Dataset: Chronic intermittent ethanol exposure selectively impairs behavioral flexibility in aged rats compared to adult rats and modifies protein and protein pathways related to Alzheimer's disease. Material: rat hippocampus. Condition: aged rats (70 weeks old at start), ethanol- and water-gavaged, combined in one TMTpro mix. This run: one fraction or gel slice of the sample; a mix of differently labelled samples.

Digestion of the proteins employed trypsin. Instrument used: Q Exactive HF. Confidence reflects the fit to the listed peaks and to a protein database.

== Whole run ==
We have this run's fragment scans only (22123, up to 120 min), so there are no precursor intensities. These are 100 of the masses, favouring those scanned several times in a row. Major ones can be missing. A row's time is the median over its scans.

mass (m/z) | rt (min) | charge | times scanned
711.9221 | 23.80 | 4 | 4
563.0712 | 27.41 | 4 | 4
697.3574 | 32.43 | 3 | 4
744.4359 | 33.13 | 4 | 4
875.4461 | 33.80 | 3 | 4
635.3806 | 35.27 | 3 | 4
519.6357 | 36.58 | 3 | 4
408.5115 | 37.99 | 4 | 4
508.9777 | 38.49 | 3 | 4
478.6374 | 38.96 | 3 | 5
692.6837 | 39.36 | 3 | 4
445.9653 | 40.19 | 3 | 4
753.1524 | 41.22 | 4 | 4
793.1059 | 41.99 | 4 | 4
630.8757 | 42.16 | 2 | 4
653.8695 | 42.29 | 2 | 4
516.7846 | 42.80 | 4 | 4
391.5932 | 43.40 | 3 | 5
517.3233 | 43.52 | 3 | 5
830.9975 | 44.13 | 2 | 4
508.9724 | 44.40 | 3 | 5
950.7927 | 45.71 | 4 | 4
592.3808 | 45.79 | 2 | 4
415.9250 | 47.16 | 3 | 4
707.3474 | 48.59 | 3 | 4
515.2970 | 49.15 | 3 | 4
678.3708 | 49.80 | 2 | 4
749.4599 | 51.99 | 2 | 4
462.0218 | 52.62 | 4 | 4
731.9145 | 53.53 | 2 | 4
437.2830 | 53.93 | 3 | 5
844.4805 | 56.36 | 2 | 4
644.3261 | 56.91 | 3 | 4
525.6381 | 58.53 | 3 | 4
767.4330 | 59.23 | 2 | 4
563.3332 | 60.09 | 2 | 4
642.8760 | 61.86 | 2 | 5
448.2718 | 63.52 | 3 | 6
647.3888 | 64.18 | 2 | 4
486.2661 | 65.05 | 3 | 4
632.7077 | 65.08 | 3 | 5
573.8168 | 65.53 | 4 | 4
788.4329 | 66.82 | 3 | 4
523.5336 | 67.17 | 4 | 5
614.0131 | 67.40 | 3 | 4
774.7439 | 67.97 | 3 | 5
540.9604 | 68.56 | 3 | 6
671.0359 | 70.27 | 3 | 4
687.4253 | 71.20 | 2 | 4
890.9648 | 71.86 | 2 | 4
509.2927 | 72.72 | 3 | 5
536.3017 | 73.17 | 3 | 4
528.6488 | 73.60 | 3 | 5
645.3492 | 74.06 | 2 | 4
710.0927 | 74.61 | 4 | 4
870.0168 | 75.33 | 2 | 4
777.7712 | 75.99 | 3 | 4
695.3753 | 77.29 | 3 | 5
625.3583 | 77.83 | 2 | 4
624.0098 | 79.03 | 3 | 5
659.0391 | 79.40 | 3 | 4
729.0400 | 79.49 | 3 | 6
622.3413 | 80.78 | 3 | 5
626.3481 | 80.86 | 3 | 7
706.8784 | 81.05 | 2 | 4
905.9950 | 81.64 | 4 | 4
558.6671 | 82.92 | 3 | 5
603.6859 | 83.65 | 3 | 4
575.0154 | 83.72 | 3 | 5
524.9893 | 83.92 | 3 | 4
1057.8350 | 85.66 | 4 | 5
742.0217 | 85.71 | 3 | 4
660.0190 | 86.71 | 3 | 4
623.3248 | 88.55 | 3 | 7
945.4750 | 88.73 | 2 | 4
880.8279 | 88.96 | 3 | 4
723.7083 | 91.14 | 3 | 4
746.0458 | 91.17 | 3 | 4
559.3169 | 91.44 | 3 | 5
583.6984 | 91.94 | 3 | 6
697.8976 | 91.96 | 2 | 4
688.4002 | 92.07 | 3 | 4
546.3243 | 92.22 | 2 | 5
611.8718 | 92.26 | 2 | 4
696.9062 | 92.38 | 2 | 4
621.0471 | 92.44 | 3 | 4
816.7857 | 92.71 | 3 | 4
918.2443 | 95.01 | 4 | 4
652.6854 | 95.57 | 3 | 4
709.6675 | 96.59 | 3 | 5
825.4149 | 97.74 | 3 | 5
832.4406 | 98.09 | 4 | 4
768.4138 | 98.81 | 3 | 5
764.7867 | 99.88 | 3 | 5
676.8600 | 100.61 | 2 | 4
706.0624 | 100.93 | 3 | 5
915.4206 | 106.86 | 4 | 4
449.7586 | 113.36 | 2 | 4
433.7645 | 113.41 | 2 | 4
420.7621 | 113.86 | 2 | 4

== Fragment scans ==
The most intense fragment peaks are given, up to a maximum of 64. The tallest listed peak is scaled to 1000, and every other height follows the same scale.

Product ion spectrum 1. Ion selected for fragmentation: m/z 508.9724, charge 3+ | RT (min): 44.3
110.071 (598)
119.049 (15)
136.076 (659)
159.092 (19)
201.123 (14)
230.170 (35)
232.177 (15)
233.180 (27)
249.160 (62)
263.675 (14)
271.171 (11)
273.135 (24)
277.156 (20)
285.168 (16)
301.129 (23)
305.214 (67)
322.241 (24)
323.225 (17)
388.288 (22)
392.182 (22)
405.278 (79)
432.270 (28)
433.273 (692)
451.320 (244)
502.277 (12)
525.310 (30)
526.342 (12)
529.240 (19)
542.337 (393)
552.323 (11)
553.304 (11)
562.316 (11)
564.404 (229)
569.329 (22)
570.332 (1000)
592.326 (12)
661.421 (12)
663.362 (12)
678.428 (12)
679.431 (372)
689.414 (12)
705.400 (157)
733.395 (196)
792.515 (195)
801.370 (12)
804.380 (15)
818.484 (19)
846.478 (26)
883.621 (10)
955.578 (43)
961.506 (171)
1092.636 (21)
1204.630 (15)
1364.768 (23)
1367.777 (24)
First choice: [TMTpro]-QHYIDLK[TMTpro] [near certain]
Protein: Nucleoside diphosphate kinase B (Nme2, P19804)
Ion assignments: 570.332 [b_2], 433.273 [b_1], 136.076 [imm Y], 110.071 [imm H], 542.337 [a_2], 679.431 [y_3], 451.320 [y_1], 564.404 [y_2], 733.395 [b_3], 792.515 [y_4], 961.506 [b_5], 705.400 [a_3], 405.278 [a_1], 305.214 [tag ion], 955.578 [y_5], 846.478 [b_4], 273.135 [internal-HY-CO], 301.129 [internal-HY], 392.182 [internal-YID], 1092.636 [y_6], 277.156 [b_2-NH3^2+], 818.484 [a_4], 529.240 [internal-HYID], 661.421 [y_3-H2O], 553.304 [b_2-NH3], 552.323 [b_2-H2O]

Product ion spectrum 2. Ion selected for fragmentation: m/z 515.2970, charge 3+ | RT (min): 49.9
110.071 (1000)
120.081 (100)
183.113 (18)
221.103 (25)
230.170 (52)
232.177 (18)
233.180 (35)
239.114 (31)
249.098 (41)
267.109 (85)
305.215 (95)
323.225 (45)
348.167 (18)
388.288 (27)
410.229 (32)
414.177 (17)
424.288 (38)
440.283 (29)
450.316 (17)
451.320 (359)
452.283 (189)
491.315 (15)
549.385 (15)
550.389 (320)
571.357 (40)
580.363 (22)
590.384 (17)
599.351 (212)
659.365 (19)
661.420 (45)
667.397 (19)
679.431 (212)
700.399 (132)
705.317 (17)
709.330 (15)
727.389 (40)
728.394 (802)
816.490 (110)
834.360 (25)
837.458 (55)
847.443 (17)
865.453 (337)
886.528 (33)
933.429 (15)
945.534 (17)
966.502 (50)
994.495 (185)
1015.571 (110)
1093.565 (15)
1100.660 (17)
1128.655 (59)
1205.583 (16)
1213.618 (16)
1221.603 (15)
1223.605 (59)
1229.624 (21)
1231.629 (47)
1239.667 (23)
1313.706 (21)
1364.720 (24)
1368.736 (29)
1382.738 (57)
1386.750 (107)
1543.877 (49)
First choice: [TMTpro]-FFEHEVK[TMTpro] [near certain]
Protein: ATPase H+ transporting V0 subunit D1 (Atp6v0d1, F7FFW7)
Ion assignments: 110.071 [imm H], 728.394 [b_3], 451.320 [y_1], 865.453 [b_4], 550.389 [y_2], 679.431 [y_3], 599.351 [b_2], 452.283 [b_1], 994.495 [b_5], 700.399 [a_3], 816.490 [y_4], 120.081 [imm F], 305.215 [tag ion], 267.109 [internal-EH], 837.458 [a_4], 966.502 [a_5], 1543.877 [precursor], 661.420 [y_3-H2O], 249.098 [internal-EH-H2O], 571.357 [a_2], 424.288 [a_1], 239.114 [internal-EH-CO], 414.177 [internal-FEH], 847.443 [b_4-H2O], 945.534 [y_5], 1093.565 [b_6]

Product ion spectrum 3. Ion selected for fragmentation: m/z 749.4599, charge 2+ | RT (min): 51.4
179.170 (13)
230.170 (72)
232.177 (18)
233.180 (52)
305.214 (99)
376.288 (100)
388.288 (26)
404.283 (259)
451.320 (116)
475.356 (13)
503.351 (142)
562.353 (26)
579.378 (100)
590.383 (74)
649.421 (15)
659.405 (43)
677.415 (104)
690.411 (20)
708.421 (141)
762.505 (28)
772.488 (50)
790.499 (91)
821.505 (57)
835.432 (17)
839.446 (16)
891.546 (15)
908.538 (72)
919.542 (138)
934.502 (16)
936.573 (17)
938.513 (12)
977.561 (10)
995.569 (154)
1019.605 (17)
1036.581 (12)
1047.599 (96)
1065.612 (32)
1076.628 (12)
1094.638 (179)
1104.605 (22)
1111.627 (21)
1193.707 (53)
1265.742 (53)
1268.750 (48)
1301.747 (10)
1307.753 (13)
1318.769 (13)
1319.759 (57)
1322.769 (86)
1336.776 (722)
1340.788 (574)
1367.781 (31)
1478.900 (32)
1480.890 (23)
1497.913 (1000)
First choice: [TMTpro]-VVSSIEQK[TMTpro] [near certain]
Protein: 14-3-3 protein zeta/delta (Ywhaz, P63102)
Ion assignments: 1497.913 [precursor], 404.283 [b_1], 1094.638 [y_7], 995.569 [y_6], 503.351 [b_2], 708.421 [y_3], 919.542 [b_6], 451.320 [y_1], 677.415 [b_4], 579.378 [y_2], 376.288 [a_1], 305.214 [tag ion], 1047.599 [b_7], 790.499 [b_5], 590.383 [b_3], 908.538 [y_5], 821.505 [y_4], 772.488 [b_5-H2O], 659.405 [b_4-H2O], 762.505 [a_5], 562.353 [y_2-NH3], 690.411 [y_3-H2O], 1019.605 [a_7], 891.546 [a_6], 649.421 [a_4], 475.356 [a_2], 1076.628 [y_7-H2O], 977.561 [y_6-H2O]

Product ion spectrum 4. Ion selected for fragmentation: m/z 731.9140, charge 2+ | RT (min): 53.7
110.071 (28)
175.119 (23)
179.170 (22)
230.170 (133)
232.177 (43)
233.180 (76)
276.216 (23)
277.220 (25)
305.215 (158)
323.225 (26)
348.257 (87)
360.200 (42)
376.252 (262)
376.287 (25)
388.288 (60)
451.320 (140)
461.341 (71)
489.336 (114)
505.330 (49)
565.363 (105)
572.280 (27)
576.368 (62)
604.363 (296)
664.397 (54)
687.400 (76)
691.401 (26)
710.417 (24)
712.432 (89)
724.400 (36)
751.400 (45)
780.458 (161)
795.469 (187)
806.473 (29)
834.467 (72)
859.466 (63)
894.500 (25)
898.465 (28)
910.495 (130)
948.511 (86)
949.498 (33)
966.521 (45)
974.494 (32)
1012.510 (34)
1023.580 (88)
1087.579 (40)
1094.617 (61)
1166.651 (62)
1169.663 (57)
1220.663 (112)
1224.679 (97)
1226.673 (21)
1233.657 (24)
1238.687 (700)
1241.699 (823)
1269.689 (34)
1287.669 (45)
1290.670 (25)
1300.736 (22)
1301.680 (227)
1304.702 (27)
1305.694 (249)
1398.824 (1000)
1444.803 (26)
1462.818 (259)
First choice: [TMTpro]-AIDM[Oxidation]FNK[TMTpro] [near certain]
Protein: Mitochondrial import receptor subunit TOM70 (Tomm70, Q75Q39)
Ion assignments: 604.363 [b_3], 376.252 [b_1], 1462.818 [precursor], 795.469 [y_4-CH4SO], 305.215 [tag ion], 451.320 [y_1], 910.495 [y_5-CH4SO], 489.336 [b_2], 565.363 [y_2], 712.432 [y_3], 1023.580 [y_6-CH4SO], 348.257 [a_1], 948.511 [b_6-CH4SO], 687.400 [b_4-CH4SO], 834.467 [b_5-CH4SO], 461.341 [a_2], 859.466 [y_4], 576.368 [a_3], 751.400 [b_4], 1087.579 [y_6], 1012.510 [b_6], 974.494 [y_5], 898.465 [b_5]

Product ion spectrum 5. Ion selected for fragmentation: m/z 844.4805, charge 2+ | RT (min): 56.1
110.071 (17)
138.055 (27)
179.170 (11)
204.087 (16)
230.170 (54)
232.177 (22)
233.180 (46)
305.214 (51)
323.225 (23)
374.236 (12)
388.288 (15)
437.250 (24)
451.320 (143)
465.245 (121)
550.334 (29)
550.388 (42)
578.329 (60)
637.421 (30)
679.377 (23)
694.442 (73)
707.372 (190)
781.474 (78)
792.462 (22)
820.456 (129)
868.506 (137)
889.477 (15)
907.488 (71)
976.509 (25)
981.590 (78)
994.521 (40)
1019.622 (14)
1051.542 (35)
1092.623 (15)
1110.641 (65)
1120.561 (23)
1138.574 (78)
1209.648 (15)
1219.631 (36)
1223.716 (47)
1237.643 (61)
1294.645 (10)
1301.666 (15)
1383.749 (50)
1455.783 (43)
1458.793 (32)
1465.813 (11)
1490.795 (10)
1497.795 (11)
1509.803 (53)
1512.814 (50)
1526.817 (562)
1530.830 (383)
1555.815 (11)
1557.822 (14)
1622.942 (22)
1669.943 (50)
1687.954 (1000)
First choice: [TMTpro]-C[Carbamidomethyl]IELSSGSVK[TMTpro] [near certain]
Protein: Sodium/potassium-transporting ATPase subunit alpha-3 (Atp1a3, P06687)
Ion assignments: 1687.954 [precursor], 707.372 [b_3], 451.320 [y_1], 868.506 [y_6], 820.456 [b_4], 465.245 [b_1], 781.474 [y_5], 981.590 [y_7], 1138.574 [b_8], 694.442 [y_4], 907.488 [b_5], 1110.641 [y_8], 1237.643 [b_9], 578.329 [b_2], 305.214 [tag ion], 1223.716 [y_9], 550.388 [y_2], 994.521 [b_6], 1219.631 [b_9-H2O], 1051.542 [b_7], 637.421 [y_3], 550.334 [a_2], 976.509 [b_6-H2O], 437.250 [a_1], 1120.561 [b_8-H2O], 679.377 [a_3], 792.462 [a_4], 1092.623 [y_8-H2O], 889.477 [b_5-H2O], 1209.648 [a_9]

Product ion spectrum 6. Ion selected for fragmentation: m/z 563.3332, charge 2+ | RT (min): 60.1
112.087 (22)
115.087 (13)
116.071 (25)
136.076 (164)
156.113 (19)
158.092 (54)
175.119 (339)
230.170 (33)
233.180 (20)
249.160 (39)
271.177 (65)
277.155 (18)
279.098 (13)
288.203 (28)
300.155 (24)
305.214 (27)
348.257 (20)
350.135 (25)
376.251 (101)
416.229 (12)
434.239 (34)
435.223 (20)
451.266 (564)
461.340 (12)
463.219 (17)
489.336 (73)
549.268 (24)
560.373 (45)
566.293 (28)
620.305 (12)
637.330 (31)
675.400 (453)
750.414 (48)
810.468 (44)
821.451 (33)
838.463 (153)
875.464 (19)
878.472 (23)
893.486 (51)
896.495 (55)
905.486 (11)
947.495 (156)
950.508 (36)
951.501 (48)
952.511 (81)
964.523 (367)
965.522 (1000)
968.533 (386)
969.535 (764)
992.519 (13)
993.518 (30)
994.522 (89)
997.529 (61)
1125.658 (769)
First choice: [TMTpro]-AIADYLR [toss-up] / [TMTpro]-ALADYIR [toss-up]
Mass alone cannot separate the I and L versions.
Protein: Platelet-activating factor acetylhydrolase IB subunit alpha (Pafah1b1, P63004)
Ion assignments, assuming the first: 1125.658 [precursor], 451.266 [y_3], 675.400 [b_4], 175.119 [y_1], 136.076 [imm Y], 838.463 [b_5], 376.251 [b_1], 489.336 [b_2], 271.177 [y_2-NH3], 158.092 [y_1-NH3], 750.414 [y_6], 560.373 [b_3], 810.468 [a_5], 434.239 [y_3-NH3], 637.330 [y_5], 566.293 [y_4], 288.203 [y_2], 305.214 [tag ion], 350.135 [internal-ADY], 549.268 [y_4-NH3], 300.155 [internal-IAD], 112.087 [imm R-NH3], 348.257 [a_1], 463.219 [internal-IADY], 461.340 [a_2], 620.305 [y_5-NH3]

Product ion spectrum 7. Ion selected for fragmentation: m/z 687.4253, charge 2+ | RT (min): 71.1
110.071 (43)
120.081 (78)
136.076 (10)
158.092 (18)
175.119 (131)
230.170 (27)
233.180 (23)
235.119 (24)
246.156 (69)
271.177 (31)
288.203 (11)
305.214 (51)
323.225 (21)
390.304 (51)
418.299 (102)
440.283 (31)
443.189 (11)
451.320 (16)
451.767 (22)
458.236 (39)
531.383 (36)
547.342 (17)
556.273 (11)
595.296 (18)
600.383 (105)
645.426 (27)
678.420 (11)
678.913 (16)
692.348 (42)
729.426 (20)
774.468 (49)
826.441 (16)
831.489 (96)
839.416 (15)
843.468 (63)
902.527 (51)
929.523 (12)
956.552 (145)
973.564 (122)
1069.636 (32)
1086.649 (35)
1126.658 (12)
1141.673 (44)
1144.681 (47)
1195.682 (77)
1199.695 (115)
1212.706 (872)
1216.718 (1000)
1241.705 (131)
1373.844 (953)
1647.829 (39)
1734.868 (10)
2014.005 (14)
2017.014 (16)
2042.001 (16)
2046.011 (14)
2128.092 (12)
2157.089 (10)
First choice: [TMTpro]-IINEGAAILR [near certain]
Protein: Serine/threonine-protein phosphatase 2B catalytic subunit beta isoform (Ppp3cb, P20651)
Ion assignments: 1373.844 [precursor], 956.552 [y_9], 175.119 [y_1], 973.564 [b_7], 600.383 [y_6], 418.299 [b_1], 831.489 [b_5], 843.468 [y_8], 902.527 [b_6], 390.304 [a_1], 305.214 [tag ion], 774.468 [b_4], 531.383 [b_2], 1086.649 [b_8], 271.177 [y_2-NH3], 645.426 [b_3], 729.426 [y_7], 158.092 [y_1-NH3], 678.913 [precursor-NH3^2+], 826.441 [y_8-NH3], 678.420 [precursor-H2O^2+], 288.203 [y_2]

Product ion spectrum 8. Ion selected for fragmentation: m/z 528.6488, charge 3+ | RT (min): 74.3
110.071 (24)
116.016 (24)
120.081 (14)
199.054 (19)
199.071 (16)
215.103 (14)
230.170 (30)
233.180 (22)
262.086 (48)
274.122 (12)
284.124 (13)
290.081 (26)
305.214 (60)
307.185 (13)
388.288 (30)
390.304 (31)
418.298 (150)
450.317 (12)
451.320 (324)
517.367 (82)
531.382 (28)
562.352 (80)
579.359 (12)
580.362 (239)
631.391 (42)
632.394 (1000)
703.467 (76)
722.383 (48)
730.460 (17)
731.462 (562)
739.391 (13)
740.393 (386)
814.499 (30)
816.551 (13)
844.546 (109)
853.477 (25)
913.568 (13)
First choice: [TMTpro]-LVDVIC[Carbamidomethyl]EK[TMTpro] [near certain]
Protein: Ras-related protein Rab-3A (Rab3a, P63012)
Ion assignments: 632.394 [b_3], 731.462 [b_4], 740.393 [y_3], 451.320 [y_1], 580.362 [y_2], 418.298 [b_1], 844.546 [b_5], 517.367 [b_2], 562.352 [y_2-H2O], 703.467 [a_4], 305.214 [tag ion], 262.086 [internal-C[Carbamidomethyl]E-CO], 722.383 [y_3-H2O], 390.304 [a_1], 290.081 [internal-C[Carbamidomethyl]E], 853.477 [y_4], 215.103 [internal-VD], 816.551 [a_5], 274.122 [internal-IC[Carbamidomethyl]]

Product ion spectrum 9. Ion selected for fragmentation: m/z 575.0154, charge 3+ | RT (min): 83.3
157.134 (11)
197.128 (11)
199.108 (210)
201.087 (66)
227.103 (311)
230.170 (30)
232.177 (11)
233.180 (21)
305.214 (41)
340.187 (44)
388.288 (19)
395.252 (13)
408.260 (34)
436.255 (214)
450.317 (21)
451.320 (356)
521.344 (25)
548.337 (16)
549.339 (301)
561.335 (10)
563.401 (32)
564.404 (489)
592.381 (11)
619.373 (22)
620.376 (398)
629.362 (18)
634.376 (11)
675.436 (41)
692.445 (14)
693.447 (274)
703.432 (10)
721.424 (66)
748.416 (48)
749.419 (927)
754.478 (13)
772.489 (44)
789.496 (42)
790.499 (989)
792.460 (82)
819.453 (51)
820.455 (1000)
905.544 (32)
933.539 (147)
First choice: [TMTpro]-MIAEAIPELK[TMTpro] [near certain]
Protein: Malate dehydrogenase, mitochondrial (Mdh2, P04636)
Ion assignments: 820.455 [b_5], 790.499 [y_4], 749.419 [b_4], 564.404 [y_2], 620.376 [b_3], 451.320 [y_1], 227.103 [internal-PE], 549.339 [b_2], 693.447 [y_3], 436.255 [b_1], 199.108 [internal-PE-CO], 933.539 [b_6], 792.460 [a_5], 721.424 [a_4], 201.087 [internal-AE], 340.187 [internal-IPE], 772.489 [y_4-H2O], 305.214 [tag ion], 675.436 [y_3-H2O], 408.260 [a_1], 905.544 [a_6], 521.344 [a_2], 592.381 [a_3]

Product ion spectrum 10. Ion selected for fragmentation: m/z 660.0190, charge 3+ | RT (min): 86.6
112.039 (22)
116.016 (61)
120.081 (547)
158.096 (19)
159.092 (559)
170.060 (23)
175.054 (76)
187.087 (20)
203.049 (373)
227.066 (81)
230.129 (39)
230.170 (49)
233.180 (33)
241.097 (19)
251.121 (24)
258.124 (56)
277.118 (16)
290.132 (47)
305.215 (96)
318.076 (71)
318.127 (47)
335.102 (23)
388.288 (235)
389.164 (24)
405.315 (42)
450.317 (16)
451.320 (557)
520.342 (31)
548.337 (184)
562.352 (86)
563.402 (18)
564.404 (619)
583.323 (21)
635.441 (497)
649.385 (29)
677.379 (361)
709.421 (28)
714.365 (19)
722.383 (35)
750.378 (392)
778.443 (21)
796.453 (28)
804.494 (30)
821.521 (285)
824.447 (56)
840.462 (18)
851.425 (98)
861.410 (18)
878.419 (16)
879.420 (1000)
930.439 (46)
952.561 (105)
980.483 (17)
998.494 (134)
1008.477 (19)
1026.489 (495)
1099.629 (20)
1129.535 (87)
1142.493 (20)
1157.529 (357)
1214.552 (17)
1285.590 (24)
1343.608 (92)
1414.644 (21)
First choice: [Acetyl]-C[Carbamidomethyl]DK[TMTpro]EFMWALK[TMTpro] [near certain]
Protein: Myotrophin (Mtpn, P62775)
Ion assignments: 879.420 [b_4], 564.404 [y_2], 159.092 [imm W], 451.320 [y_1], 120.081 [imm F], 635.441 [y_3], 1026.489 [b_5], 750.378 [b_3], 203.049 [b_1], 677.379 [internal-DK[TMTpro]E], 1157.529 [b_6], 821.521 [y_4], 548.337 [internal-DK[TMTpro]], 998.494 [a_5], 952.561 [y_5], 851.425 [a_4], 305.215 [tag ion], 1343.608 [b_7], 1129.535 [a_6], 562.352 [internal-K[TMTpro]E], 175.054 [a_1], 318.076 [b_2], 258.124 [internal-WA], 824.447 [internal-DK[TMTpro]EF], 290.132 [internal-MW-CO], 318.127 [internal-MW], 230.129 [internal-WA-CO], 722.383 [a_3], 520.342 [internal-DK[TMTpro]-CO], 804.494 [y_4-NH3], 709.421 [internal-K[TMTpro]EF], 389.164 [internal-MWA], 1414.644 [b_8], 1099.629 [y_6], 1008.477 [b_5-H2O], 861.410 [b_4-H2O], 840.462 [internal-K[TMTpro]EFM], 277.118 [internal-EF]

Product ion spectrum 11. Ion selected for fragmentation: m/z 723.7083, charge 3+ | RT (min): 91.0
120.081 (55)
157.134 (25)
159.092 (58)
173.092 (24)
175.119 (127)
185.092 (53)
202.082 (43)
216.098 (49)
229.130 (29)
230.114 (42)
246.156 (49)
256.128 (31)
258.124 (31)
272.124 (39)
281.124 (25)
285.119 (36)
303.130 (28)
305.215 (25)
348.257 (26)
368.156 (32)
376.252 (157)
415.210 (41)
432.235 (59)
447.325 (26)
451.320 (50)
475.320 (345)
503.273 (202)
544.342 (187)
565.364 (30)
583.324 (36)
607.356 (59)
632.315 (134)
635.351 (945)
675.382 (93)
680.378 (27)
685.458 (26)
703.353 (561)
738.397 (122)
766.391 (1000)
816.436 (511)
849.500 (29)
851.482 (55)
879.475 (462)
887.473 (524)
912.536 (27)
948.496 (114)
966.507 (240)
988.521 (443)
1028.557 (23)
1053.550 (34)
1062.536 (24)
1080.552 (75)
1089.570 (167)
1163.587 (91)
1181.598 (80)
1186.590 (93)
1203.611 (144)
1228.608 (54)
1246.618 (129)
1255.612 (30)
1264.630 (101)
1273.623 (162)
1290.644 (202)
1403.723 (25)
First choice: [TMTpro]-AVC[Carbamidomethyl]MLSNTTAIAEAWAR [near certain]
Protein: Tubulin alpha-1A chain (Tuba1a, P68370) (or a close relative)
Ion assignments: 766.391 [b_4], 635.351 [b_3], 703.353 [y_6], 887.473 [y_8], 816.436 [y_7], 879.475 [b_5], 988.521 [y_9], 475.320 [b_2], 966.507 [b_6], 1290.644 [y_12], 503.273 [y_4], 1089.570 [y_10], 1273.623 [y_12-NH3], 376.252 [b_1], 1203.611 [y_11], 632.315 [y_5], 175.119 [y_1], 738.397 [a_4], 948.496 [b_6-H2O], 1264.630 [b_9-H2O], 1186.590 [y_11-NH3], 1163.587 [b_8-H2O], 1181.598 [b_8], 1080.552 [b_7], 607.356 [a_3], 432.235 [y_3], 159.092 [imm W], 851.482 [a_5], 246.156 [y_2], 216.098 [internal-NT], 202.082 [internal-SN], 415.210 [y_3-NH3], 272.124 [internal-AEA], 285.119 [internal-SNT-H2O], 258.124 [internal-AW], 229.130 [y_2-NH3], 303.130 [internal-SNT], 447.325 [a_2], 348.257 [a_1], 305.215 [tag ion], 1403.723 [y_13], 173.092 [internal-TA], 1062.536 [b_7-H2O]

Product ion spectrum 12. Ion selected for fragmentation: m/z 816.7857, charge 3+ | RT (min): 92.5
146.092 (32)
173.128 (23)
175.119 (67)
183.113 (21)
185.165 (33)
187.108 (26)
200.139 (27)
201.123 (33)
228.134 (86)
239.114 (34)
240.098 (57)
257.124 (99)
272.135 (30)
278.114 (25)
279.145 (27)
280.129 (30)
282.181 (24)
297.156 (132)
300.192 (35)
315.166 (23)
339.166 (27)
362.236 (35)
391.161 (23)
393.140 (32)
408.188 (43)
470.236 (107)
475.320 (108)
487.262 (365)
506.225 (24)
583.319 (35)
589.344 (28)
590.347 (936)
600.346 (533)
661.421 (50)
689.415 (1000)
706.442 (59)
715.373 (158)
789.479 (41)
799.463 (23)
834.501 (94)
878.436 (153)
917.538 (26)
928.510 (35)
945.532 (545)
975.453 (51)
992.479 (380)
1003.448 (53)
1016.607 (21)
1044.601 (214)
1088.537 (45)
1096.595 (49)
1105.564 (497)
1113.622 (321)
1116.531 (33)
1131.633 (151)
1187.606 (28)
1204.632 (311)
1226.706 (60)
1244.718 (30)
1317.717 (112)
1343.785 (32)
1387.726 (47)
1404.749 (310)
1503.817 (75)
First choice: [TMTpro]-GIDVQQVSLVINYDLPTNR [near certain]
Protein: Eukaryotic initiation factor 4A-II (Eif4a2, Q5RKI1)
Ion assignments: 689.415 [b_4], 590.347 [b_3], 945.532 [b_6], 600.346 [y_5], 1105.564 [y_9], 992.479 [y_8], 487.262 [y_4], 1113.622 [b_8-H2O], 1204.632 [y_10], 1404.749 [y_12], 1044.601 [b_7], 715.373 [y_6], 878.436 [y_7], 1131.633 [b_8], 297.156 [internal-QVS-H2O], 1317.717 [y_11], 475.320 [b_2], 470.236 [y_4-NH3], 257.124 [internal-QQ], 228.134 [internal-VQ], 1503.817 [y_13], 175.119 [y_1], 1226.706 [b_9-H2O], 975.453 [y_8-NH3], 661.421 [a_4], 1387.726 [y_12-NH3], 1088.537 [y_9-NH3], 300.192 [internal-VSL], 583.319 [y_5-NH3], 928.510 [b_6-NH3], 362.236 [b_1], 201.123 [internal-SL], 1343.785 [b_10], 393.140 [internal-NYD], 272.135 [y_2-NH3], 1244.718 [b_9], 1187.606 [y_10-NH3], 200.139 [internal-VQ-CO], 917.538 [a_6], 187.108 [internal-VS], 278.114 [internal-NY], 282.181 [internal-VSL-H2O], 506.225 [internal-INYD], 799.463 [b_5-H2O], 315.166 [internal-QVS], 173.128 [internal-SL-CO], 1016.607 [a_7], 183.113 [internal-SL-H2O]

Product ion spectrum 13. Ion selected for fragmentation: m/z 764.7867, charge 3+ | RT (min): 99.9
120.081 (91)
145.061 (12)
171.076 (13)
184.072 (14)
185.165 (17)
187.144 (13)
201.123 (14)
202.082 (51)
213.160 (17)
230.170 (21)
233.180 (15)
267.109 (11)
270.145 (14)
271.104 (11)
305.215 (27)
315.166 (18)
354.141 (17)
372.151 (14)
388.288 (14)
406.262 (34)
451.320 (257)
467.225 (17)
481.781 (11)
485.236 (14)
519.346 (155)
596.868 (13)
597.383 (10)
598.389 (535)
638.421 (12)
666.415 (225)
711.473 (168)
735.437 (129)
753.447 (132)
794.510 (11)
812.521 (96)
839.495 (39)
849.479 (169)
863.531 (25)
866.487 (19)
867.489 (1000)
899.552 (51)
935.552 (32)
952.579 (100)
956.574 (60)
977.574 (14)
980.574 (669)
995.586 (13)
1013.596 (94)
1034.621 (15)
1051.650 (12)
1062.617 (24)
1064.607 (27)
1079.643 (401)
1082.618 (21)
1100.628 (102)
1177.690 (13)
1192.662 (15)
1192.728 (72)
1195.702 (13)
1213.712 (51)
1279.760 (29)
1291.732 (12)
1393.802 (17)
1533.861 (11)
First choice: [TMTpro]-TLFSNIVLSGGSTLFK[TMTpro] [near certain]
Protein: Alpha-centractin (Actr1a, P85515)
Ion assignments: 867.489 [b_5], 980.574 [b_6], 598.389 [y_2], 1079.643 [b_7], 451.320 [y_1], 666.415 [b_3], 849.479 [b_5-H2O], 711.473 [y_3], 519.346 [b_2], 753.447 [b_4], 735.437 [b_4-H2O], 1100.628 [y_8], 952.579 [a_6], 812.521 [y_4], 1013.596 [y_7], 120.081 [imm F], 1192.728 [b_8], 956.574 [y_6], 1213.712 [y_9], 202.082 [internal-SN], 899.552 [y_5], 839.495 [a_5], 406.262 [b_1], 1279.760 [b_9], 305.215 [tag ion], 1062.617 [b_7-NH3], 1082.618 [y_8-H2O], 315.166 [internal-SNI], 213.160 [internal-IV], 185.165 [internal-IV-CO], 1393.802 [b_11], 201.123 [internal-LS], 184.072 [internal-SN-H2O], 1195.702 [y_9-H2O], 995.586 [y_7-H2O], 145.061 [internal-SG], 638.421 [a_3], 1051.650 [a_7], 794.510 [y_4-H2O]

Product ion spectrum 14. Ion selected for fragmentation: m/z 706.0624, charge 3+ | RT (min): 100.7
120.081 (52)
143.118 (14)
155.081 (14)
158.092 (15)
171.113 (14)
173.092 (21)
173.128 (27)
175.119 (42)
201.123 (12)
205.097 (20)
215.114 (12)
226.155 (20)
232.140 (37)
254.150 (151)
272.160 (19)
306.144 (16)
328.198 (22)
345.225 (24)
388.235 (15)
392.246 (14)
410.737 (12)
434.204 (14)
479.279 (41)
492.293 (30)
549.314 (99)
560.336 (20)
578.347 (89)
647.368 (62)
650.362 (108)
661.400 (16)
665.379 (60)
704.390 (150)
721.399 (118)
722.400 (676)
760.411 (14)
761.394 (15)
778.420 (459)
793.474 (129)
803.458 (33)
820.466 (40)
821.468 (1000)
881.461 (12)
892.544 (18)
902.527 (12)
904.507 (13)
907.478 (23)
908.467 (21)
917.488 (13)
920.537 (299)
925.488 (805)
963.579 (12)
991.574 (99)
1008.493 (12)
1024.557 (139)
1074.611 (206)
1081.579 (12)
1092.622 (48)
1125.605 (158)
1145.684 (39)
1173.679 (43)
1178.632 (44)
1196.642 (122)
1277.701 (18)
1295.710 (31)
First choice: [TMTpro]-SSVSGVVATVFGATGFLGR [near certain]
Protein: NADH dehydrogenase [ubiquinone] 1 alpha subcomplex subunit 9, mitochondrial (Ndufa9, Q5BK63)
Ion assignments: 821.468 [b_6], 925.488 [y_9], 722.400 [b_5], 778.420 [y_8], 920.537 [b_7], 1074.611 [b_9-H2O], 1125.605 [y_11], 254.150 [internal-VAT-H2O], 704.390 [b_5-H2O], 1024.557 [y_10], 793.474 [a_6], 1196.642 [y_12], 721.399 [y_7], 650.362 [y_6], 549.314 [y_5], 991.574 [b_8], 578.347 [b_3], 647.368 [b_4-H2O], 665.379 [b_4], 120.081 [imm F], 1092.622 [b_9], 1178.632 [y_12-H2O], 1173.679 [b_10-H2O], 175.119 [y_1], 479.279 [b_2], 232.140 [y_2], 803.458 [b_6-H2O], 1295.710 [y_13], 492.293 [y_4], 173.128 [internal-TV-CO], 345.225 [y_3], 907.478 [y_9-H2O], 328.198 [y_3-NH3], 908.467 [y_9-NH3], 173.092 [internal-AT], 560.336 [b_3-H2O], 205.097 [internal-FG], 272.160 [internal-VAT], 892.544 [a_7], 1277.701 [y_13-H2O], 306.144 [internal-TGF], 158.092 [y_1-NH3], 761.394 [y_8-NH3], 760.411 [y_8-H2O], 171.113 [internal-VA], 392.246 [b_1], 143.118 [internal-VA-CO], 155.081 [internal-AT-H2O], 902.527 [b_7-H2O], 215.114 [y_2-NH3], 963.579 [a_8], 201.123 [internal-TV]

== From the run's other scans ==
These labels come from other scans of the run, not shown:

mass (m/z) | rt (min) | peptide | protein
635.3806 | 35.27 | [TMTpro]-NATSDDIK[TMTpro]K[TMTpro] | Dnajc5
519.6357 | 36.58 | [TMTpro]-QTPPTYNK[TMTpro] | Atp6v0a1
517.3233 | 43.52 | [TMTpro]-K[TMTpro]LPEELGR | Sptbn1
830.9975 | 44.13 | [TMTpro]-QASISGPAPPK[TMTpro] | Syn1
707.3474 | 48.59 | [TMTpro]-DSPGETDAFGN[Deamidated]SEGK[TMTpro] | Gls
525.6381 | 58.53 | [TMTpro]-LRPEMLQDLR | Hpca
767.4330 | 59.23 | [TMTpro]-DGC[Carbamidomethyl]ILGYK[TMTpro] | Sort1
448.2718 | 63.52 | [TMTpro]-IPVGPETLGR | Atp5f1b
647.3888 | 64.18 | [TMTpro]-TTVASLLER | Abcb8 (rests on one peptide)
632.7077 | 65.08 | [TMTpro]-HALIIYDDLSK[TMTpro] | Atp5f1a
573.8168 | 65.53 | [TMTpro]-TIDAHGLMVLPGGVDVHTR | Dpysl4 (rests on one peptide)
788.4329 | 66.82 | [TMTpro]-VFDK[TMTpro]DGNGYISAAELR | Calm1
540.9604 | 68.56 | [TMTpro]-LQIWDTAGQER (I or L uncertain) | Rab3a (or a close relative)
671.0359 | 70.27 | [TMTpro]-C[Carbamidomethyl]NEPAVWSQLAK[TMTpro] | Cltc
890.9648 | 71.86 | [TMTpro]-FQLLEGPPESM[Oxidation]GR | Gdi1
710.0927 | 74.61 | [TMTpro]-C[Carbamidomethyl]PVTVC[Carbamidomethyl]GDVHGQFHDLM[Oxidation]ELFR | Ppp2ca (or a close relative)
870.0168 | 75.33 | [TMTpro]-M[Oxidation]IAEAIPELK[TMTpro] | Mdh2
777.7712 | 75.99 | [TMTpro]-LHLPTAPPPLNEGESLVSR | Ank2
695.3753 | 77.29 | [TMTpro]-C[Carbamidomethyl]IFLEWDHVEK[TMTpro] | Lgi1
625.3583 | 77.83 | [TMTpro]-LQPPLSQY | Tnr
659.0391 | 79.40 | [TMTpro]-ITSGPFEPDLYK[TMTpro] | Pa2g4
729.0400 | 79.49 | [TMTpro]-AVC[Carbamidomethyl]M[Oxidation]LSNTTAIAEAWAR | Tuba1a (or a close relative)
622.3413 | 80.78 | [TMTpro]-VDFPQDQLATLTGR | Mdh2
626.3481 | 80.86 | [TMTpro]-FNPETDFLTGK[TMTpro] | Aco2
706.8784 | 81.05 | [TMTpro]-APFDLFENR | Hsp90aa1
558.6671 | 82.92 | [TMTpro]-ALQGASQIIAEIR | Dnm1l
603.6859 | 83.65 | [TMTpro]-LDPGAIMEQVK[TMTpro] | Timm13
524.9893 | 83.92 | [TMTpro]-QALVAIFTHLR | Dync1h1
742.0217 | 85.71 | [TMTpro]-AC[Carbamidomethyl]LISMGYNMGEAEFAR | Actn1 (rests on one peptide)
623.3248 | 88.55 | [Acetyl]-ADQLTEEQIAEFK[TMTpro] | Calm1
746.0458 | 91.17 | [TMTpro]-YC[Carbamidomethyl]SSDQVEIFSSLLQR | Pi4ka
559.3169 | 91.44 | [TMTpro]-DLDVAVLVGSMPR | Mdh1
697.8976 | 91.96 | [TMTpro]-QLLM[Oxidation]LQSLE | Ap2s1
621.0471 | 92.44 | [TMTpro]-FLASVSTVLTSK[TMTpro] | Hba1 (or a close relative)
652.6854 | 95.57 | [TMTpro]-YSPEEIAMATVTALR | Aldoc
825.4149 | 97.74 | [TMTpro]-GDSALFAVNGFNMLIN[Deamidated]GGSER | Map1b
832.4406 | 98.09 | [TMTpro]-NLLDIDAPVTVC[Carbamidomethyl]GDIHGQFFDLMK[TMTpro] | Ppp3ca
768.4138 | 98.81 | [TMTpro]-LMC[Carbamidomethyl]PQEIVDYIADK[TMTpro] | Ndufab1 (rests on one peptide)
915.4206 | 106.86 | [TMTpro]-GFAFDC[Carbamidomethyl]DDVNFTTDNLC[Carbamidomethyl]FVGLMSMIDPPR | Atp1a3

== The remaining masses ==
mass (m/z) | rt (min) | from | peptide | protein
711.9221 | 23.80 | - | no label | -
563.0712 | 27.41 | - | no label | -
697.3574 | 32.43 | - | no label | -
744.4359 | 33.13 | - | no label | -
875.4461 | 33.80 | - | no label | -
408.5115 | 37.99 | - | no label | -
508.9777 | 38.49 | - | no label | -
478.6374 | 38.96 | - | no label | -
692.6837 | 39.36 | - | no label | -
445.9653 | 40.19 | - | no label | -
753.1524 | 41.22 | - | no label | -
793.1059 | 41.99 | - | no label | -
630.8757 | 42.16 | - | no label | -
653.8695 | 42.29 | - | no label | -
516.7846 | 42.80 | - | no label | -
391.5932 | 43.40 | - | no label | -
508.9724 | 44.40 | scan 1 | [TMTpro]-QHYIDLK[TMTpro] | Nme2
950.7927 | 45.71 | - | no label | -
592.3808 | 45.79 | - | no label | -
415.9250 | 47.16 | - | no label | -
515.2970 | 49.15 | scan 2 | [TMTpro]-FFEHEVK[TMTpro] | Atp6v0d1
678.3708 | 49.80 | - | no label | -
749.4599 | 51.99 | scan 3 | [TMTpro]-VVSSIEQK[TMTpro] | Ywhaz
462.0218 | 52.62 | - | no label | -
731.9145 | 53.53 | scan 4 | [TMTpro]-AIDM[Oxidation]FNK[TMTpro] | Tomm70
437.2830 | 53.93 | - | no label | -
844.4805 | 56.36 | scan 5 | [TMTpro]-C[Carbamidomethyl]IELSSGSVK[TMTpro] | Atp1a3
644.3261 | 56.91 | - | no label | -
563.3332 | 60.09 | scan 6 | [TMTpro]-AIADYLR (I or L uncertain) | Pafah1b1
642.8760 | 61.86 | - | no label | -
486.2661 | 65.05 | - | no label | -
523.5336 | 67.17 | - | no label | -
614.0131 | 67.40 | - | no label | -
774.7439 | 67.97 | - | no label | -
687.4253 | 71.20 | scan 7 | [TMTpro]-IINEGAAILR | Ppp3cb
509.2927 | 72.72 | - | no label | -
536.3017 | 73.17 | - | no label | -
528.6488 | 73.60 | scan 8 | [TMTpro]-LVDVIC[Carbamidomethyl]EK[TMTpro] | Rab3a
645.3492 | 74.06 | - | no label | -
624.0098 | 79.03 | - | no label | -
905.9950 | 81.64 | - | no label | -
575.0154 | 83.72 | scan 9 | [TMTpro]-MIAEAIPELK[TMTpro] | Mdh2
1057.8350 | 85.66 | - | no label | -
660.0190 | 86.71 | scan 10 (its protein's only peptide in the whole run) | [Acetyl]-C[Carbamidomethyl]DK[TMTpro]EFMWALK[TMTpro] | Mtpn (rests on one peptide)
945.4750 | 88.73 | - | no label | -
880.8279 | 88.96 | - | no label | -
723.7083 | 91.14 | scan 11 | [TMTpro]-AVC[Carbamidomethyl]MLSNTTAIAEAWAR | Tuba1a (or a close relative)
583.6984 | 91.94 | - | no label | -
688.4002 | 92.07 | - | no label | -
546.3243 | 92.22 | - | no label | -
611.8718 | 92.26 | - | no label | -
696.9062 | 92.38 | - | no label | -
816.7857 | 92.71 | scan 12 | [TMTpro]-GIDVQQVSLVINYDLPTNR | Eif4a2
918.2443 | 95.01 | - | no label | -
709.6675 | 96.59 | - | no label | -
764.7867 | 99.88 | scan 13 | [TMTpro]-TLFSNIVLSGGSTLFK[TMTpro] | Actr1a
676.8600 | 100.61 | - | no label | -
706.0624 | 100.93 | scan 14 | [TMTpro]-SSVSGVVATVFGATGFLGR | Ndufa9
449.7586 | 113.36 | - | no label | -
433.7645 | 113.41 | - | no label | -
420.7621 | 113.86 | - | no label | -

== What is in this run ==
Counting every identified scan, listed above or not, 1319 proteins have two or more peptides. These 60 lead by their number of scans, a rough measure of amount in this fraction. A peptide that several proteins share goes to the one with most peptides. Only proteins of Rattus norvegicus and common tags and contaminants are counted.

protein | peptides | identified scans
Clathrin heavy chain 1 (Cltc, P11442) | 29 | 52
Sodium/potassium-transporting ATPase subunit alpha-3 (Atp1a3, P06687) | 23 | 51
Ras-related protein Rab-3A (Rab3a, P63012) | 6 | 46
Tubulin alpha-1A chain (Tuba1a, P68370) (or a close relative) | 21 | 44
Microtubule-associated protein 2 (Map2, P15146) | 27 | 42
Fructose-bisphosphate aldolase A (Aldoa, P05065) | 11 | 42
Spectrin beta chain (Sptbn1, A6JQC5) | 26 | 41
Spectrin alpha chain, non-erythrocytic 1 (Sptan1, P16086) | 29 | 40
Glyceraldehyde-3-phosphate dehydrogenase (Gapdh, P04797) | 22 | 40
Cytoplasmic dynein 1 heavy chain 1 (Dync1h1, P38650) | 28 | 39
Calmodulin-1 (Calm1, P0DP29) | 7 | 38
Rab GDP dissociation inhibitor alpha (Gdi1, P50398) | 11 | 37
Tubulin beta-2A chain (Tubb2a, P85108) (or a close relative) | 24 | 36
Guanine nucleotide-binding protein G(I)/G(S)/G(T) subunit beta-1 (Gnb1, P54311) | 10 | 34
Myelin proteolipid protein (Plp1, P60203) | 6 | 34
Myelin basic protein (Mbp, P02688) | 4 | 34
Heat shock cognate 71 kDa protein (Hspa8, P63018) | 14 | 33
Pyruvate kinase PKM (Pkm, P11980) | 9 | 32
Synaptophysin (Syp, P07825) | 5 | 32
Actin, cytoplasmic 1 (Actb, P60711) | 12 | 29
ATP synthase F(1) complex subunit alpha, mitochondrial (Atp5f1a, P15999) | 12 | 29
Creatine kinase B-type (Ckb, P07335) | 11 | 29
Hexokinase-1 (Hk1, P05708) | 11 | 29
Malate dehydrogenase, mitochondrial (Mdh2, P04636) | 11 | 28
Microtubule-associated protein 1B (Map1b, P15205) | 17 | 27
Synapsin-1 (Syn1, P09951) | 14 | 27
Aconitate hydratase, mitochondrial (Aco2, Q9ER34) | 13 | 27
2',3'-cyclic-nucleotide 3'-phosphodiesterase (Cnp, P13233) | 12 | 27
Microtubule-associated protein tau (Mapt, P19332) | 7 | 27
ATP synthase F(1) complex catalytic subunit beta, mitochondrial (Atp5f1b, P10719) | 15 | 26
Dynamin-1 (Dnm1, P21575) | 13 | 26
V-type proton ATPase catalytic subunit A (Atp6v1a, A0A1W2Q641) | 7 | 26
AP-2 complex subunit alpha-2 (Ap2a2, P18484) | 16 | 25
Hemoglobin subunit beta-1 (Hbb, P02091) (or a close relative) | 9 | 25
Malate dehydrogenase, cytoplasmic (Mdh1, O88989) | 9 | 25
V-type proton ATPase subunit B, brain isoform (Atp6v1b2, P62815) | 10 | 24
Microtubule-associated protein 1A (Map1a, P34926) | 17 | 23
Gamma-enolase (Eno2, P07323) | 13 | 23
Citrate synthase, mitochondrial (Cs, Q8VHF5) | 8 | 22
Protein phosphatase 3 catalytic subunit alpha (Ppp3ca, P63329) | 8 | 21
Alpha-enolase (Eno1, P04764) | 6 | 21
Glutathione S-transferase P (Gstp1, P04906) | 6 | 21
Peptidyl-prolyl cis-trans isomerase A (Ppia, P10111) | 3 | 21
Glutaminase kidney isoform, mitochondrial (Gls, P13264) | 7 | 20
Plectin (Plec, P30427) | 16 | 19
Aspartate aminotransferase, mitochondrial (Got2, P00507) | 13 | 19
ATP-dependent 6-phosphofructokinase, muscle type (Pfkm, P47858) | 13 | 19
Phosphoglycerate kinase 1 (Pgk1, P16617) | 12 | 19
Calcium/calmodulin-dependent protein kinase type II subunit alpha (Camk2a, P11275) | 10 | 19
Microtubule-actin cross-linking factor 1 (Macf1, D3ZHV2) | 13 | 18
Heat shock protein HSP 90-alpha (Hsp90aa1, P82995) | 12 | 18
Contactin-1 (Cntn1, Q63198) | 11 | 18
Neurofilament light polypeptide (Nefl, P19527) | 11 | 18
Spectrin beta chain, non-erythrocytic 2 (Sptbn2, Q9QWN8) | 11 | 18
Vesicle-fusing ATPase (Nsf, Q9QUL6) | 10 | 18
Neural cell adhesion molecule 1 (Ncam1, P13596) | 9 | 18
Neurofilament medium polypeptide (Nefm, P12839) | 14 | 16
Ankyrin 2 (Ank2, F1M9N9) | 12 | 16
V-type proton ATPase 116 kDa subunit a 1 (Atp6v0a1, P25286) | 11 | 16
ATP-dependent 6-phosphofructokinase, platelet type (Pfkp, P47860) | 11 | 16